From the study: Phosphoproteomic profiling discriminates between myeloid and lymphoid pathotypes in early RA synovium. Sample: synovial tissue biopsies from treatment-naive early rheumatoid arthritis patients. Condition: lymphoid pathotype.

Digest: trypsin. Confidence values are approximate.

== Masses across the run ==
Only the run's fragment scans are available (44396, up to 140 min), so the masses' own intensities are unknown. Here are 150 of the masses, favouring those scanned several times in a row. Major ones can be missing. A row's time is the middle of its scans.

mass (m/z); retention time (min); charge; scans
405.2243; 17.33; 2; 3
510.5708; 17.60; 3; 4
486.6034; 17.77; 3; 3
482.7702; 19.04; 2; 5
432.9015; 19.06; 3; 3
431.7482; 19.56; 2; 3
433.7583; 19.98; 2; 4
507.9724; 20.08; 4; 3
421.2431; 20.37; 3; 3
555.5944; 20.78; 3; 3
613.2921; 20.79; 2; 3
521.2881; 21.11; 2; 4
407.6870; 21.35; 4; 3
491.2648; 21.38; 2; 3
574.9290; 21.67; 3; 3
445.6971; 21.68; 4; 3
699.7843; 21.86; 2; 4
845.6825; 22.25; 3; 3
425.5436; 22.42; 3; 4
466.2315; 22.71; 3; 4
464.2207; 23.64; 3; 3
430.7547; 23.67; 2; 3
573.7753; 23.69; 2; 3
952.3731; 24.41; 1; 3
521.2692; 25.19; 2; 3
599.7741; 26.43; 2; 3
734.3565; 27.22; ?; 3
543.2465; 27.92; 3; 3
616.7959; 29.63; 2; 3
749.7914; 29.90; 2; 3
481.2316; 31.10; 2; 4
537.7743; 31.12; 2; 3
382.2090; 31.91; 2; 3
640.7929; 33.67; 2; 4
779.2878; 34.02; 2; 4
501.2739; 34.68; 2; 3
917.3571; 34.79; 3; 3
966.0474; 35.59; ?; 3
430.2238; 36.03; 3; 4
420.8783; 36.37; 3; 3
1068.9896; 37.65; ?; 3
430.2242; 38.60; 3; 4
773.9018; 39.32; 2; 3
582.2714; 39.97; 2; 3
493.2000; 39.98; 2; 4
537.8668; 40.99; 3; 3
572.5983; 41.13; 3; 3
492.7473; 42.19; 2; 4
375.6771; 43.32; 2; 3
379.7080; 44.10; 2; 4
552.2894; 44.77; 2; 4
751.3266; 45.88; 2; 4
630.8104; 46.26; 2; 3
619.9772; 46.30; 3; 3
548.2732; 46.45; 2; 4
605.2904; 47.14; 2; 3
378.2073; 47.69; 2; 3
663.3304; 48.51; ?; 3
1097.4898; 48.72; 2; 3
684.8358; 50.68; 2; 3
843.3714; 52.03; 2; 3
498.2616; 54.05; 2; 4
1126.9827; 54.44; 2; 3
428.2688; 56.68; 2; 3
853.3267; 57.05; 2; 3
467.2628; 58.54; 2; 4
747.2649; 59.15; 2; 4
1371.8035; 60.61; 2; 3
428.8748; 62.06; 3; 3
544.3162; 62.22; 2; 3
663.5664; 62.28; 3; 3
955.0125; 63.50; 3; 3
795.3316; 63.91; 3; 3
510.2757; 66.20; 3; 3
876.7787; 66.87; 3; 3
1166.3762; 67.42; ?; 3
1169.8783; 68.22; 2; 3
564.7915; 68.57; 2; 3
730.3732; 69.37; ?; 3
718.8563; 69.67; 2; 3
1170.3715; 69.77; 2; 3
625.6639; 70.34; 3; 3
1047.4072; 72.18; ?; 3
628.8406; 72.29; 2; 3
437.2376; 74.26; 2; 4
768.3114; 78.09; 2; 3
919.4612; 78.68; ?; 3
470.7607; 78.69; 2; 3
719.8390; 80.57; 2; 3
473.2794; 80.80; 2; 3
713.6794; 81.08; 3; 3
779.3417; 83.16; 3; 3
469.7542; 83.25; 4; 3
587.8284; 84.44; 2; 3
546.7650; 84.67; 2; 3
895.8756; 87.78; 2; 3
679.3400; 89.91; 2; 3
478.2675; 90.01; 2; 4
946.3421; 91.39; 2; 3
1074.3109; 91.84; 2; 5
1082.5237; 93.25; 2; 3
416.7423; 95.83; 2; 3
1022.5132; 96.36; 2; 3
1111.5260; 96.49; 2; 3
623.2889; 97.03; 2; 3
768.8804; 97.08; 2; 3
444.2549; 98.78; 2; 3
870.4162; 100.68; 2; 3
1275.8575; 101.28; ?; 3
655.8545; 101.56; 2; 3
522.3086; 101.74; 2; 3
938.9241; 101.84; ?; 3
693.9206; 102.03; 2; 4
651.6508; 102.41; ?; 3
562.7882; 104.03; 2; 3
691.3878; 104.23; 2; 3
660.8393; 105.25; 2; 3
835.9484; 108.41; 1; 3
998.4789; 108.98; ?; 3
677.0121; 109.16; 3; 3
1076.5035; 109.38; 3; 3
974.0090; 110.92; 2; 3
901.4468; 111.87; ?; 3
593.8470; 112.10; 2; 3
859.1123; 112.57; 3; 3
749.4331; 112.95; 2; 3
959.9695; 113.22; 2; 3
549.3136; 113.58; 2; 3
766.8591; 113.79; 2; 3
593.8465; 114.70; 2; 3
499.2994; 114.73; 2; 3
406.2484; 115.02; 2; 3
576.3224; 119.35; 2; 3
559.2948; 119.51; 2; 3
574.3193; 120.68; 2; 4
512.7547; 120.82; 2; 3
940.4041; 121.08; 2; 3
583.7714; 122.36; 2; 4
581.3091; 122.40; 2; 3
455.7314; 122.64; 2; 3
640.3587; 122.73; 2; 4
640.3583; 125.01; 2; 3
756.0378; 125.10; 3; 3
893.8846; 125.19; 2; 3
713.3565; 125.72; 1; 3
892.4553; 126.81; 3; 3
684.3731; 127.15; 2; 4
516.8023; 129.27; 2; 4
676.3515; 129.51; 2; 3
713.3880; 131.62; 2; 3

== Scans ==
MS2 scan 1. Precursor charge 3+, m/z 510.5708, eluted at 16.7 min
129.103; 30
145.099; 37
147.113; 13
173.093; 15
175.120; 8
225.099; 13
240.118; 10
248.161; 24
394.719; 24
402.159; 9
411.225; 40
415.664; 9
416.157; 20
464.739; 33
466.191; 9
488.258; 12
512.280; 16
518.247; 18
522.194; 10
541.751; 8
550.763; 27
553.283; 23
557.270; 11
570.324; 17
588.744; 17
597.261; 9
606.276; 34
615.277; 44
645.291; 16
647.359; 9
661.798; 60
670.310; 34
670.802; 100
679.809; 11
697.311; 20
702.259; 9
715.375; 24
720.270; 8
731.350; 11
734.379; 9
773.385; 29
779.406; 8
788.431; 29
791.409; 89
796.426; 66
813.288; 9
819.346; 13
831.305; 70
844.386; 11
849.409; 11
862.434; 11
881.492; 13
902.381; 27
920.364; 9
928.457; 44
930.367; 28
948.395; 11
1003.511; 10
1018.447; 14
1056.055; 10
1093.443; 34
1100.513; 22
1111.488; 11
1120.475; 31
Matched peaks: 147.113 is y1 | 248.161 is y2 | 411.225 is y3 | 647.359 is y5 | 734.379 is y6 | 791.409 is y7 | 928.457 is y8 | 464.739 is y8++ | 1100.513 is y10 | 550.763 is y10++ | 615.277 is y11++ | 173.093 is b2 | 129.103 is y1-H2O | 773.385 is y7-H2O | 541.751 is y10-H2O++ | 606.276 is y11-H2O++ | 670.310 is y12-H2O++ | 670.802 is y12-NH3++ | 145.099 is a2 | 225.099 is internal SH
Plausible peptides:
  TAQEGDHGSHVYTK [high]

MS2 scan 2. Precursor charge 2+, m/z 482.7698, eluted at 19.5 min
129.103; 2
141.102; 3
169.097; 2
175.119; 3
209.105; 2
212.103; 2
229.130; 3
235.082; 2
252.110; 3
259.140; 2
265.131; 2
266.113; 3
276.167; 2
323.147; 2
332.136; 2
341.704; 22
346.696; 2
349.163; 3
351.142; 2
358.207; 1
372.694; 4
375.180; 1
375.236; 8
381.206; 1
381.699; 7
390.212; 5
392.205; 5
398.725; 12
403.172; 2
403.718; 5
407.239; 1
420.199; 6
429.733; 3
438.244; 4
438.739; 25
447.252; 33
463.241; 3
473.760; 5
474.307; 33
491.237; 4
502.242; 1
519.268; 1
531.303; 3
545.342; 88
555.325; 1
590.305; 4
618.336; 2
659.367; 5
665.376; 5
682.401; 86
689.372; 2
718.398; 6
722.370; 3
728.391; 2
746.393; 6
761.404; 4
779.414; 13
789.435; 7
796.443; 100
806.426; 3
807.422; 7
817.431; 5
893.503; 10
Matched peaks: 175.119 is y1 | 276.167 is y2 | 375.236 is y3 | 474.307 is y4 | 545.342 is y5 | 682.401 is y6 | 341.704 is y6++ | 796.443 is y7 | 398.725 is y7++ | 893.503 is y8 | 447.252 is y8++ | 169.097 is b2 | 420.199 is b4 | 491.237 is b5 | 590.305 is b6 | 689.372 is b7 | 259.140 is y2-NH3 | 358.207 is y3-NH3 | 665.376 is y6-NH3 | 779.414 is y7-NH3 | 390.212 is y7-NH3++ | 438.244 is y8-H2O++ | 438.739 is y8-NH3++ | 265.131 is b3-H2O | 266.113 is b3-NH3 | 403.172 is b4-NH3 | 141.102 is a2 | 392.205 is a4 | 463.241 is a5 | 473.760 is precursor-H2O++ | 209.105 is internal HA | 212.103 is internal PN | 252.110 is internal NH | 323.147 is internal NHA | 349.163 is internal PNH | 407.239 is internal HAVV | 519.268 is internal PNHAV | 618.336 is internal PNHAVV
Plausible peptides:
  APNHAVVTR [high]

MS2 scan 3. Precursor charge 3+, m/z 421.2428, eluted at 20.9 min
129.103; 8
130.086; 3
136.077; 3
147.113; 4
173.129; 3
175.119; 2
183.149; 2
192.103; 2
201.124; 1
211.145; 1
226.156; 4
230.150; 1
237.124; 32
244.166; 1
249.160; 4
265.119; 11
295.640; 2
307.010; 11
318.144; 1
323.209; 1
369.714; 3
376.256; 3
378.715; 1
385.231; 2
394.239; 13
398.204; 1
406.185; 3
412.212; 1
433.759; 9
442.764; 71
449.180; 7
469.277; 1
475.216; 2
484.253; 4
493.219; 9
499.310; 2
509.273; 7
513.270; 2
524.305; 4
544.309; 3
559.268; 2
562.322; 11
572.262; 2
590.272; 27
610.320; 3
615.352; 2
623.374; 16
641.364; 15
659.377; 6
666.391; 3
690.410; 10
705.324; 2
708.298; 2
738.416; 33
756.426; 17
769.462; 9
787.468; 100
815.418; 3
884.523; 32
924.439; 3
Matched peaks: 147.113 is y1 | 376.256 is y3 | 562.322 is y5 | 690.410 is y6 | 787.468 is y7 | 394.239 is y7++ | 884.523 is y8 | 442.764 is y8++ | 499.310 is y9++ | 265.119 is b2 | 129.103 is y1-H2O | 130.086 is y1-NH3 | 544.309 is y5-H2O | 769.462 is y7-H2O | 385.231 is y7-H2O++ | 433.759 is y8-H2O++ | 237.124 is a2 | 183.149 is internal IP-CO | 211.145 is internal IP | 226.156 is internal PK | 230.150 is internal TK | 323.209 is internal PPK | 509.273 is internal PPKGE | 513.270 is internal PKGET | 610.320 is internal PPKGET | 641.364 is internal PKGETK | 136.077 is Y immonium
Plausible peptides:
  TYIPPKGETKK [high]

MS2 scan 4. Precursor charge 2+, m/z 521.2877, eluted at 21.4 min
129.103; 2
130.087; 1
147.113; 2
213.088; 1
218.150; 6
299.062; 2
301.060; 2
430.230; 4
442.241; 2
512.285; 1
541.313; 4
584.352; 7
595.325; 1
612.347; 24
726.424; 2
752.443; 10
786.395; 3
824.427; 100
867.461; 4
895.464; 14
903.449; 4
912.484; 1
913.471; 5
Matched peaks: 147.113 is y1 | 218.150 is y2 | 430.230 is y4 | 786.395 is y8 | 442.241 is b4 | 541.313 is b5 | 612.347 is b6 | 824.427 is b8 | 895.464 is b9 | 129.103 is y1-H2O | 130.087 is y1-NH3 | 595.325 is b6-NH3 | 584.352 is a6 | 512.285 is precursor-H2O++ | 213.088 is internal PD
Plausible peptides:
  VRGEVAPDAK [high]

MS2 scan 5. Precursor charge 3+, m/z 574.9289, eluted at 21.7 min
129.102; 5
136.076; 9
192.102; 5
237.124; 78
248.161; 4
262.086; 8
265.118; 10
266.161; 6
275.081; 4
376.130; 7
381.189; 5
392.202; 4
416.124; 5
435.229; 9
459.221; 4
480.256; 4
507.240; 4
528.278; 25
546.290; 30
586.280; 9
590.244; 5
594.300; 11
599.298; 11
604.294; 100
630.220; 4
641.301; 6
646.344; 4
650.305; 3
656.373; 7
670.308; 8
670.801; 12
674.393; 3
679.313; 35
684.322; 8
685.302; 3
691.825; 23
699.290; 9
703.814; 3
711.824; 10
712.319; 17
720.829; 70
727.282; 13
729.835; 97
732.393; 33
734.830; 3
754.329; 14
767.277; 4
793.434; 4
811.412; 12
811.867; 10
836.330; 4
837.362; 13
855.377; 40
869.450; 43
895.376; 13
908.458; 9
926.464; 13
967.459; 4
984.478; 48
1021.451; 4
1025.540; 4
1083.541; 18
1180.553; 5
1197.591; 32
Matched peaks: 248.161 is y2 | 546.290 is y5 | 732.393 is y6 | 869.450 is y7 | 435.229 is y7++ | 984.478 is y8 | 1083.541 is y9 | 1197.591 is y10 | 599.298 is y10++ | 679.313 is y11++ | 729.835 is y12++ | 265.118 is b2 | 129.102 is y1-H2O | 528.278 is y5-H2O | 967.459 is y8-NH3 | 1180.553 is y10-NH3 | 670.308 is y11-H2O++ | 670.801 is y11-NH3++ | 720.829 is y12-H2O++ | 836.330 is b7-H2O | 237.124 is a2 | 262.086 is internal TC[Carbamidomethyl] | 275.081 is internal C[Carbamidomethyl]N | 376.130 is internal TC[Carbamidomethyl]N | 136.076 is Y immonium
Plausible peptides:
  TYTC[Carbamidomethyl]NVDHK[Carboxymethyl]PSNTK [low]

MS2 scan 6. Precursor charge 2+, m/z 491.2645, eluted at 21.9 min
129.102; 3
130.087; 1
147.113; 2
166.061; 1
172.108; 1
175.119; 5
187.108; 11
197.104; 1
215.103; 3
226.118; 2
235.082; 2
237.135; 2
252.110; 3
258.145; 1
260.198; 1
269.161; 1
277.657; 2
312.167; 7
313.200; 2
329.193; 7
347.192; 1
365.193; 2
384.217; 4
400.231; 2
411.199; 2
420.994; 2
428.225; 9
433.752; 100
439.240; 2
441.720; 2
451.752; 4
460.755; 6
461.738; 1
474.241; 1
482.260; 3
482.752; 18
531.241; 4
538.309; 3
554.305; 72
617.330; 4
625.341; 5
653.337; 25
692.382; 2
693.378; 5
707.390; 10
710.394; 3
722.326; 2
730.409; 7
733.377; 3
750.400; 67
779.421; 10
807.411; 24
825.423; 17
Matched peaks: 175.119 is y1 | 329.193 is y3 | 554.305 is y5 | 277.657 is y5++ | 384.217 is y7++ | 433.752 is y8++ | 215.103 is b2 | 428.225 is b4 | 653.337 is b6 | 807.411 is b8 | 312.167 is y3-NH3 | 439.240 is y4-H2O | 693.378 is y6-NH3 | 347.192 is y6-NH3++ | 411.199 is b4-NH3 | 187.108 is a2 | 400.231 is a4 | 625.341 is a6 | 779.421 is a8 | 482.260 is precursor-H2O++ | 482.752 is precursor-NH3++ | 226.118 is internal PQ | 313.200 is internal VGR
Plausible peptides:
  DVGRPQPGR [high]

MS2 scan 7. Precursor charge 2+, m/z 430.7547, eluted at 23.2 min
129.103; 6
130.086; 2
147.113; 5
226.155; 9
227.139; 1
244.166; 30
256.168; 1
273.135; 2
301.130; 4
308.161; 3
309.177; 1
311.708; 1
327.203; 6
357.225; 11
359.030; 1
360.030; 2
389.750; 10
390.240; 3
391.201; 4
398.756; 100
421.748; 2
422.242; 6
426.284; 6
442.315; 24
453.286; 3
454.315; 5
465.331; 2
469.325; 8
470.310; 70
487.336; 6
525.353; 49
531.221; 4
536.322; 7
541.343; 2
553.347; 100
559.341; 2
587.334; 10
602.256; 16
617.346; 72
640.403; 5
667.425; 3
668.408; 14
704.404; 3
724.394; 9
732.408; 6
Matched peaks: 147.113 is y1 | 244.166 is y2 | 391.201 is y3 | 704.404 is y6 | 357.225 is b3 | 470.310 is b4 | 617.346 is b5 | 309.177 is b5++ | 129.103 is y1-H2O | 130.086 is y1-NH3 | 226.155 is y2-H2O | 227.139 is y2-NH3 | 327.203 is y3-CH4SO | 640.403 is y6-CH4SO | 453.286 is b4-NH3 | 553.347 is b5-CH4SO | 442.315 is a4 | 398.756 is precursor-CH4SO++ | 421.748 is precursor-H2O++ | 422.242 is precursor-NH3++
Plausible peptides:
  RVTIM[Oxidation]PK [high]

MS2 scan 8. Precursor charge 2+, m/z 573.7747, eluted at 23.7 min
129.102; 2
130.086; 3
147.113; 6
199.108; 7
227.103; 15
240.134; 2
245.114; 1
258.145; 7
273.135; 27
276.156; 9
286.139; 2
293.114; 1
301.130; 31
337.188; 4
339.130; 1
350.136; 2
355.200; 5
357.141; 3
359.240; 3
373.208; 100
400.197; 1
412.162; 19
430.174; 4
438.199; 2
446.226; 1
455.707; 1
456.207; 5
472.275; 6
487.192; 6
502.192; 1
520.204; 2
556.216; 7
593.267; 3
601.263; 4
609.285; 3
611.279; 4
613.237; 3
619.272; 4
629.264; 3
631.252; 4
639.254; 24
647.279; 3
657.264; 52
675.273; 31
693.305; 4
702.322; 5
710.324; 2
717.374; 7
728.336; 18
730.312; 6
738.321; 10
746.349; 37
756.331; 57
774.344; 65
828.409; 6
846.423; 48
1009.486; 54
Matched peaks: 147.113 is y1 | 276.156 is y2 | 373.208 is y3 | 472.275 is y4 | 717.374 is y7 | 846.423 is y8 | 1009.486 is y9 | 301.130 is b2 | 430.174 is b3 | 487.192 is b4 | 675.273 is b6 | 774.344 is b7 | 129.102 is y1-H2O | 130.086 is y1-NH3 | 258.145 is y2-H2O | 355.200 is y3-H2O | 828.409 is y8-H2O | 412.162 is b3-H2O | 556.216 is b5-H2O | 657.264 is b6-H2O | 756.331 is b7-H2O | 273.135 is a2 | 647.279 is a6 | 746.349 is a7 | 199.108 is internal PE-CO | 227.103 is internal PE | 293.114 is internal YE | 350.136 is internal YEG
Plausible peptides:
  HYEGSTVPEK [high]

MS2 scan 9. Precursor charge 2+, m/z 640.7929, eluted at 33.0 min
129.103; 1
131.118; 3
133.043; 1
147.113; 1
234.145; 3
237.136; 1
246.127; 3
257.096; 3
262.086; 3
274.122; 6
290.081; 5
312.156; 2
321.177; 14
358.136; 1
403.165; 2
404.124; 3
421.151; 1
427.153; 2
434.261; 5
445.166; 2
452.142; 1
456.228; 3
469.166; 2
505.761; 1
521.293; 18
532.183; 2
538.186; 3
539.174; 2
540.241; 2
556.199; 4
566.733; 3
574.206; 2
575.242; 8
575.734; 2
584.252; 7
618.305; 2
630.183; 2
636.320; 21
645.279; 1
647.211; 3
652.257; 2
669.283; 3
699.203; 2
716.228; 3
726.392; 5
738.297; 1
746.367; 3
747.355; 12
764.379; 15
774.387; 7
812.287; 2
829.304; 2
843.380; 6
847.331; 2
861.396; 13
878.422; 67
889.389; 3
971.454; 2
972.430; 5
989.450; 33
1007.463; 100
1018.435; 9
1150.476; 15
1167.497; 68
Matched peaks: 147.113 is y1 | 234.145 is y2 | 321.177 is y3 | 434.261 is y4 | 521.293 is y5 | 636.320 is y6 | 764.379 is y7 | 878.422 is y8 | 1007.463 is y9 | 1167.497 is y10 | 584.252 is y10++ | 274.122 is b2 | 403.165 is b3 | 847.331 is b7 | 129.103 is y1-H2O | 618.305 is y6-H2O | 746.367 is y7-H2O | 747.355 is y7-NH3 | 861.396 is y8-NH3 | 989.450 is y9-H2O | 1150.476 is y10-NH3 | 575.242 is y10-H2O++ | 575.734 is y10-NH3++ | 246.127 is a2 | 262.086 is internal C[Carbamidomethyl]E-CO | 290.081 is internal C[Carbamidomethyl]E | 358.136 is internal NQD | 404.124 is internal C[Carbamidomethyl]EN | 445.166 is internal NQDS | 532.183 is internal C[Carbamidomethyl]ENQ | 133.043 is C(cam) immonium
Plausible peptides:
  IC[Carbamidomethyl]ENQDSISSK [high]

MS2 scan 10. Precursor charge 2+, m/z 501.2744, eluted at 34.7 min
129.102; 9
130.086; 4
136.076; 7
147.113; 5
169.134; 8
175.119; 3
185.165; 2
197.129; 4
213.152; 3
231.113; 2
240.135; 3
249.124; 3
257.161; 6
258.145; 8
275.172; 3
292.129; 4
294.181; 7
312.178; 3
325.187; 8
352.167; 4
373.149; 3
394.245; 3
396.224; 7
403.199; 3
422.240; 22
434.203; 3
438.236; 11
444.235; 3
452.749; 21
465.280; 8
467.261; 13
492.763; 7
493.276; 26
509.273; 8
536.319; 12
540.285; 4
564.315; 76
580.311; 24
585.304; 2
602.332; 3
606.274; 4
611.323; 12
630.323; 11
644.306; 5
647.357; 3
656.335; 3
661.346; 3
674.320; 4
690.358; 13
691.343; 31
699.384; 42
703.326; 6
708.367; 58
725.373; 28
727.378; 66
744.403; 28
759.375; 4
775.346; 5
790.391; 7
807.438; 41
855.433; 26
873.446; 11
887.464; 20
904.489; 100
Matched peaks: 147.113 is y1 | 275.172 is y2 | 438.236 is y3 | 509.273 is y4 | 580.311 is y5 | 708.367 is y6 | 807.438 is y7 | 904.489 is y8 | 452.749 is y8++ | 294.181 is b3 | 422.240 is b4 | 493.276 is b5 | 564.315 is b6 | 727.378 is b7 | 855.433 is b8 | 129.102 is y1-H2O | 130.086 is y1-NH3 | 257.161 is y2-H2O | 258.145 is y2-NH3 | 691.343 is y6-NH3 | 887.464 is y8-NH3 | 444.235 is y8-NH3++ | 394.245 is a4 | 465.280 is a5 | 536.319 is a6 | 699.384 is a7 | 492.763 is precursor-NH3++ | 169.134 is internal PV-CO | 197.129 is internal PV | 292.129 is internal YQ | 325.187 is internal PVQ | 396.224 is internal PVQA | 434.203 is internal QAAY | 467.261 is internal PVQAA | 630.323 is internal PVQAAY | 136.076 is Y immonium
Plausible peptides:
  PPVQAAYQK [high]

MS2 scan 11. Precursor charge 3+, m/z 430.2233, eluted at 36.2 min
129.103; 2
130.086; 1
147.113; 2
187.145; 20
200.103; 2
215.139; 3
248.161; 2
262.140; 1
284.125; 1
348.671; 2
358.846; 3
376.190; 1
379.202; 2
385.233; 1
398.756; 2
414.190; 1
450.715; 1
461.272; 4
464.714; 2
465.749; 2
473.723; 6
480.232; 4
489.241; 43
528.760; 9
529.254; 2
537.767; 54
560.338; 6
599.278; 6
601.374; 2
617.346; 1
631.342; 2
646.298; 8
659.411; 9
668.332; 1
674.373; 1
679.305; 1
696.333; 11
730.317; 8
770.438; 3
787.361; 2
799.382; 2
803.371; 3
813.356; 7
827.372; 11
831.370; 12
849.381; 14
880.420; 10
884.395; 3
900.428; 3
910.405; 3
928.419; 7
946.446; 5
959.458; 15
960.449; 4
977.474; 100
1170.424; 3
Matched peaks: 147.113 is y1 | 248.161 is y2 | 379.202 is y3 | 880.420 is y7 | 977.474 is y8 | 489.241 is y8++ | 537.767 is y9++ | 358.846 is y9+++ | 215.139 is b2 | 129.103 is y1-H2O | 130.086 is y1-NH3 | 959.458 is y8-H2O | 960.449 is y8-NH3 | 480.232 is y8-H2O++ | 528.760 is y9-H2O++ | 529.254 is y9-NH3++ | 187.145 is a2 | 599.278 is internal PSREE | 696.333 is internal PPSREE | 730.317 is internal PSREEM
Plausible peptides:
  TLPPSREEMTK [high]

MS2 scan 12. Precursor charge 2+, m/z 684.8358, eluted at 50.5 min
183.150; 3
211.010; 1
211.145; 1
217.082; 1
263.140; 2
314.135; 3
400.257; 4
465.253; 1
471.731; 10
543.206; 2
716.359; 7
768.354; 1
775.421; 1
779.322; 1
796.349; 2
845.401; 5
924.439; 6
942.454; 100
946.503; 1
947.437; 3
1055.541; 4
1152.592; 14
Matched peaks: 400.257 is y4 | 716.359 is y7 | 845.401 is y8 | 942.454 is y9 | 471.731 is y9++ | 1055.541 is y10 | 1152.592 is y11 | 217.082 is b2 | 314.135 is b3 | 924.439 is y9-H2O | 183.150 is internal PI-CO | 211.145 is internal PI | 543.206 is internal PESND
Plausible peptides:
  SEPIPESNDGPVK [high]

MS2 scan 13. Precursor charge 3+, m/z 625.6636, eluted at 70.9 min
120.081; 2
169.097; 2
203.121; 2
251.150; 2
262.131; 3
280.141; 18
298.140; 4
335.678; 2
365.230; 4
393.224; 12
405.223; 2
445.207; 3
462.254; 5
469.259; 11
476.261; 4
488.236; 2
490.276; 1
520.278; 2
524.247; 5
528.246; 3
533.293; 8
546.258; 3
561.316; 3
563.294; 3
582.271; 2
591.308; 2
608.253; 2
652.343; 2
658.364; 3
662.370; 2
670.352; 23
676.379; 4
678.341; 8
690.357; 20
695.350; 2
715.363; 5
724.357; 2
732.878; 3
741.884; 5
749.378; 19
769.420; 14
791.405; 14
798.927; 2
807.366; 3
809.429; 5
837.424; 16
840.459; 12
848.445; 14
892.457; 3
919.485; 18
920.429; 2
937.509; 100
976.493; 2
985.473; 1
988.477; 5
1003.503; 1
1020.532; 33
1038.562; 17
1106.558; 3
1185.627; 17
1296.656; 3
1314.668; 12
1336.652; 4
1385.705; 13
Matched peaks: 462.254 is y4 | 533.293 is y5 | 670.352 is y6 | 335.678 is y6++ | 769.420 is y7 | 840.459 is y8 | 937.509 is y9 | 469.259 is y9++ | 1038.562 is y10 | 1185.627 is y11 | 1314.668 is y12 | 1385.705 is y13 | 741.884 is y14++ | 280.141 is b3 | 393.224 is b4 | 490.276 is b5 | 561.316 is b6 | 690.357 is b7 | 837.424 is b8 | 1106.558 is b11 | 652.343 is y6-H2O | 1296.656 is y12-H2O | 732.878 is y14-H2O++ | 262.131 is b3-H2O | 365.230 is a4 | 809.429 is a8 | 169.097 is internal PA | 251.150 is internal HL | 298.140 is internal PAE | 405.223 is internal PAVH | 445.207 is internal PAEF | 476.261 is internal PAVHA | 546.258 is internal PAEFT | 563.294 is internal PAVHAS | 120.081 is F immonium
Plausible peptides:
  AAHLPAEFTPAVHASLDK [high]

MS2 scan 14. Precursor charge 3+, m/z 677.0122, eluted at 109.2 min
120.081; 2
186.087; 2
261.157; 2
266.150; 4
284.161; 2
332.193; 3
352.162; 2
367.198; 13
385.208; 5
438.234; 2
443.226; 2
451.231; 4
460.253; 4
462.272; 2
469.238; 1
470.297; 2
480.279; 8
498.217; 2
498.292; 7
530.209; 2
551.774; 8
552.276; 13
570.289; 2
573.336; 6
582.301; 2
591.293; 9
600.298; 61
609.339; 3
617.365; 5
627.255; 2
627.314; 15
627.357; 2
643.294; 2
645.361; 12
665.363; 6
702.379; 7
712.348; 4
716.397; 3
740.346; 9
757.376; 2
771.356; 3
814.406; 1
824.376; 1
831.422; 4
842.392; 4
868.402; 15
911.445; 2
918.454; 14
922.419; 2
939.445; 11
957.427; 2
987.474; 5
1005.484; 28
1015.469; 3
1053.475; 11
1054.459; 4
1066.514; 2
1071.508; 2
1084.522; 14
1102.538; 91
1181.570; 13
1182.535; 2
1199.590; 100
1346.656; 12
Matched peaks: 261.157 is y2 | 332.193 is y3 | 460.253 is y4 | 573.336 is y5 | 702.379 is y6 | 831.422 is y7 | 918.454 is y8 | 1005.484 is y9 | 1102.538 is y10 | 551.774 is y10++ | 1199.590 is y11 | 600.298 is y11++ | 1346.656 is y12 | 186.087 is b2 | 469.238 is b5 | 570.289 is b6 | 443.226 is y4-NH3 | 987.474 is y9-H2O | 1084.522 is y10-H2O | 1181.570 is y11-H2O | 591.293 is y11-H2O++ | 352.162 is b4-H2O | 451.231 is b5-H2O | 552.276 is b6-H2O | 665.363 is b7-H2O | 266.150 is internal PSV-H2O | 284.161 is internal PSV | 385.208 is internal PSVT | 498.217 is internal PPSSE | 498.292 is internal PSVTL | 530.209 is internal PSSEE | 643.294 is internal PSSEEL | 645.361 is internal PSVTLF | 120.081 is F immonium
Plausible peptides:
  [Carbamyl]-AAPSVTLFPPSSEELQANK [fairly high]

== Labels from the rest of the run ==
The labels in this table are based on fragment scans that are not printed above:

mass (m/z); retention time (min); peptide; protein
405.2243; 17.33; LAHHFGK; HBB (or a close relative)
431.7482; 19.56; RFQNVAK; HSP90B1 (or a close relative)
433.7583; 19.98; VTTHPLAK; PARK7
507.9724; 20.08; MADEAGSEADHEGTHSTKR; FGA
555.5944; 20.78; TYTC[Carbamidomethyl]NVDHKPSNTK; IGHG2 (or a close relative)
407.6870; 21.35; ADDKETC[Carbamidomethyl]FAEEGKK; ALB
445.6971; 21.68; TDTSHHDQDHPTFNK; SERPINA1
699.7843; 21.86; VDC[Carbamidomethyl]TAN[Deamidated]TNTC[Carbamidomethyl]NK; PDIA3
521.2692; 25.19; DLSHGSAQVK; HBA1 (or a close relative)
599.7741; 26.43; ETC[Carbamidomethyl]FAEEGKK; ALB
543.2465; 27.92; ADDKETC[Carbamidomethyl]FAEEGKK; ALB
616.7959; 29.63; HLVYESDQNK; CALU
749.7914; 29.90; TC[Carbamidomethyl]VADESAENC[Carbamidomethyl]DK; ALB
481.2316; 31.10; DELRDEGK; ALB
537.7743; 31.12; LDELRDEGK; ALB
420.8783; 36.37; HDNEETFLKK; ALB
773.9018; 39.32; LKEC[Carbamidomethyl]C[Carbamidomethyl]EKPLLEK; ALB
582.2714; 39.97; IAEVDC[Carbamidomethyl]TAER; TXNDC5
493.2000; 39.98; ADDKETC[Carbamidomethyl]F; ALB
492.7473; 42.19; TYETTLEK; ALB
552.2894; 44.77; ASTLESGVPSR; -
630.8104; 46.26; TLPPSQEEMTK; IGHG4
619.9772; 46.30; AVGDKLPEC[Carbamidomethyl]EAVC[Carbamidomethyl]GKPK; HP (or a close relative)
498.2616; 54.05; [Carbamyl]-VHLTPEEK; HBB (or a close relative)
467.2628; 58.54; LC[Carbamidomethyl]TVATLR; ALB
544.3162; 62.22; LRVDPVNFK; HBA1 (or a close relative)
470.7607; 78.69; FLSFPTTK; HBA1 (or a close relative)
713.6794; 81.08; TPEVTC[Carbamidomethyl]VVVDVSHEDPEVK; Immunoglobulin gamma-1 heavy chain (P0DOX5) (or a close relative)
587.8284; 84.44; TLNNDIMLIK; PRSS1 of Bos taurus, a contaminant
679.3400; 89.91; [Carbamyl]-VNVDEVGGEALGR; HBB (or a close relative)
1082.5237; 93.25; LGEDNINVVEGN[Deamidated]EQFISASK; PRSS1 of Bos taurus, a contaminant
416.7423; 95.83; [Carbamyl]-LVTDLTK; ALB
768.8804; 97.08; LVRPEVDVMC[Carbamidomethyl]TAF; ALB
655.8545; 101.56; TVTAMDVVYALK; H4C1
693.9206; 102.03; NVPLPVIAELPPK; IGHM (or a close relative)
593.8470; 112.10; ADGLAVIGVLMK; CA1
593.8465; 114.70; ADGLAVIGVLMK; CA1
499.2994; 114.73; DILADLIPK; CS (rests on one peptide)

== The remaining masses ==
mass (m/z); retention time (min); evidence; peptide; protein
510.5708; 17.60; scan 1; TAQEGDHGSHVYTK; A2M
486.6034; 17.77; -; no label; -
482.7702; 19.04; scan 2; APNHAVVTR; TF
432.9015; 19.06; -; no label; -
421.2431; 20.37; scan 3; TYIPPKGETKK; HMGB1 (or a close relative)
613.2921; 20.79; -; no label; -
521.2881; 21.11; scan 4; VRGEVAPDAK; LGALS1
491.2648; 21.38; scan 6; DVGRPQPGR; TAGLN2
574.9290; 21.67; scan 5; TYTC[Carbamidomethyl]NVDHK[Carboxymethyl]PSNTK (only a guess); IGHG2 (or a close relative), if the peptide is right
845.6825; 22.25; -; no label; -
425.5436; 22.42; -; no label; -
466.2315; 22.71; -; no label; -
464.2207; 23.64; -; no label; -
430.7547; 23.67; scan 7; RVTIM[Oxidation]PK; H3-3A (or a close relative)
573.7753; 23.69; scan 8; HYEGSTVPEK; HP
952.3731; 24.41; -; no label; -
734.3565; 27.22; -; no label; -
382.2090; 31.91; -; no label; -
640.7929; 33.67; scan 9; IC[Carbamidomethyl]ENQDSISSK; ALB
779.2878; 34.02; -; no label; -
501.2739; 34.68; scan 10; PPVQAAYQK; HBB (or a close relative)
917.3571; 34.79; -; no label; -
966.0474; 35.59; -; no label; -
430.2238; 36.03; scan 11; TLPPSREEMTK; IGHG3 (or a close relative)
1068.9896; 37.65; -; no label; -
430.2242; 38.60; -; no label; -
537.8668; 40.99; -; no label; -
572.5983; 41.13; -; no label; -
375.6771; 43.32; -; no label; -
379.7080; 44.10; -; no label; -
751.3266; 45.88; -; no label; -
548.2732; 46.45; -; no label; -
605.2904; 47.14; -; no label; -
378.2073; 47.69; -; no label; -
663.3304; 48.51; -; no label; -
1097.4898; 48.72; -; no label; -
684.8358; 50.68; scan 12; SEPIPESNDGPVK; PDIA3
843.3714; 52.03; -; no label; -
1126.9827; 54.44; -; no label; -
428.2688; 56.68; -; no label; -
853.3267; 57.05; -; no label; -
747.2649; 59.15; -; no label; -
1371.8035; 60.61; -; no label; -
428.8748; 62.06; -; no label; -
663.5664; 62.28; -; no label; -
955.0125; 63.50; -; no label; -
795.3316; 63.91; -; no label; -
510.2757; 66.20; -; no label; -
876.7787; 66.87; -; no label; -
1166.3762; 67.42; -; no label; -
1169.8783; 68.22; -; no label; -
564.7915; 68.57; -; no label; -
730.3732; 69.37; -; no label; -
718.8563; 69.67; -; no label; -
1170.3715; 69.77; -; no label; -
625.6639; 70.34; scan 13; AAHLPAEFTPAVHASLDK; HBA1 (or a close relative)
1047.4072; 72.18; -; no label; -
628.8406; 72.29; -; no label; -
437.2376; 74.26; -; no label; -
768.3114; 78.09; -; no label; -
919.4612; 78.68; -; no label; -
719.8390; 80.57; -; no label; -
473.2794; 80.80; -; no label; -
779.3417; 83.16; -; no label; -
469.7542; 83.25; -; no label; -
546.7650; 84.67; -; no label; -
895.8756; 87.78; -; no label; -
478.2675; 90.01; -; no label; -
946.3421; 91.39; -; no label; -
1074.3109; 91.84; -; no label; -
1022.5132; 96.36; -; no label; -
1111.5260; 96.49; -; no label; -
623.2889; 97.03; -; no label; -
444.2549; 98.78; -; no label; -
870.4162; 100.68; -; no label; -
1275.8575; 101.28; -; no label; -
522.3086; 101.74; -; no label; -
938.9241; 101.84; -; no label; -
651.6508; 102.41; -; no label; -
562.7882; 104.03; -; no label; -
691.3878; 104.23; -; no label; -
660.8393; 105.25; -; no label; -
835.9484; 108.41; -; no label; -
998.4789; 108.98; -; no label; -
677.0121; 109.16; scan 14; [Carbamyl]-AAPSVTLFPPSSEELQANK; IGLC2 (or a close relative)
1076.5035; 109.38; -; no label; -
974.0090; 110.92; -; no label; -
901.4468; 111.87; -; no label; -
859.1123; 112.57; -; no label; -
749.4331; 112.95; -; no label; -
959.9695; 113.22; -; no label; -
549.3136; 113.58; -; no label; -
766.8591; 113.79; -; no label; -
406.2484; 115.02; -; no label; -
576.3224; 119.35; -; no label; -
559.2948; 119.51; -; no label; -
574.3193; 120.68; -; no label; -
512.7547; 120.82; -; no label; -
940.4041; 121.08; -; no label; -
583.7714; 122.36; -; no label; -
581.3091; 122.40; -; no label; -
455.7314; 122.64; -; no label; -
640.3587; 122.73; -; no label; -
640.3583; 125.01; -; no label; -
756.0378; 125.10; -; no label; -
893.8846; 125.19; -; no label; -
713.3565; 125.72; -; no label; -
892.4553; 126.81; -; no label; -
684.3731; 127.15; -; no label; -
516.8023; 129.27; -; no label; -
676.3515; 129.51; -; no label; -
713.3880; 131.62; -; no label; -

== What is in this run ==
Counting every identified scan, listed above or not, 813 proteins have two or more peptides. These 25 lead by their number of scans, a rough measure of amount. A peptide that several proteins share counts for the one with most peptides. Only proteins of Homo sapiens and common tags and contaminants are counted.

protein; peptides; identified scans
Hemoglobin subunit beta (HBB, P68871); 49; 792
Albumin (ALB, P02768); 116; 502
Hemoglobin subunit alpha (HBA1, P69905); 65; 484
Vimentin (VIM, P08670); 44; 170
Neuroblast differentiation-associated protein AHNAK (AHNAK, Q09666); 82; 94
Actin, cytoplasmic 1 (ACTB, P60709); 29; 93
Haptoglobin (HP, P00738); 28; 92
Immunoglobulin kappa light chain (P0DOX7) (or a close relative); 16; 90
Serotransferrin (TF, P02787); 37; 85
Talin-1 (TLN1, Q9Y490); 57; 78
Myosin-9 (MYH9, P35579); 57; 78
Alpha-1-antitrypsin (SERPINA1, P01009); 25; 74
Collagen alpha-3(VI) chain (COL6A3, P12111); 38; 62
Apolipoprotein A-I (APOA1, P02647); 24; 61
Serine protease 1 (PRSS1, P00760, Bos taurus), a common contaminant; 26; 57
Ribosome-binding protein 1 (RRBP1, Q9P2E9); 37; 54
Endoplasmin (HSP90B1, P14625); 32; 53
Complement C3 (C3, P01024); 38; 52
Endoplasmic reticulum chaperone BiP (HSPA5, P11021); 30; 51
Carbonic anhydrase 1 (CA1, P00915); 17; 51
Prelamin-A/C (LMNA, P02545); 30; 48
Filamin-A (FLNA, P21333); 33; 47
Immunoglobulin gamma-1 heavy chain (P0DOX5); 16; 47
Histone H2B type 1-D (H2BC5, P58876) (or a close relative); 6; 47
Fibrinogen alpha chain (FGA, P02671); 16; 46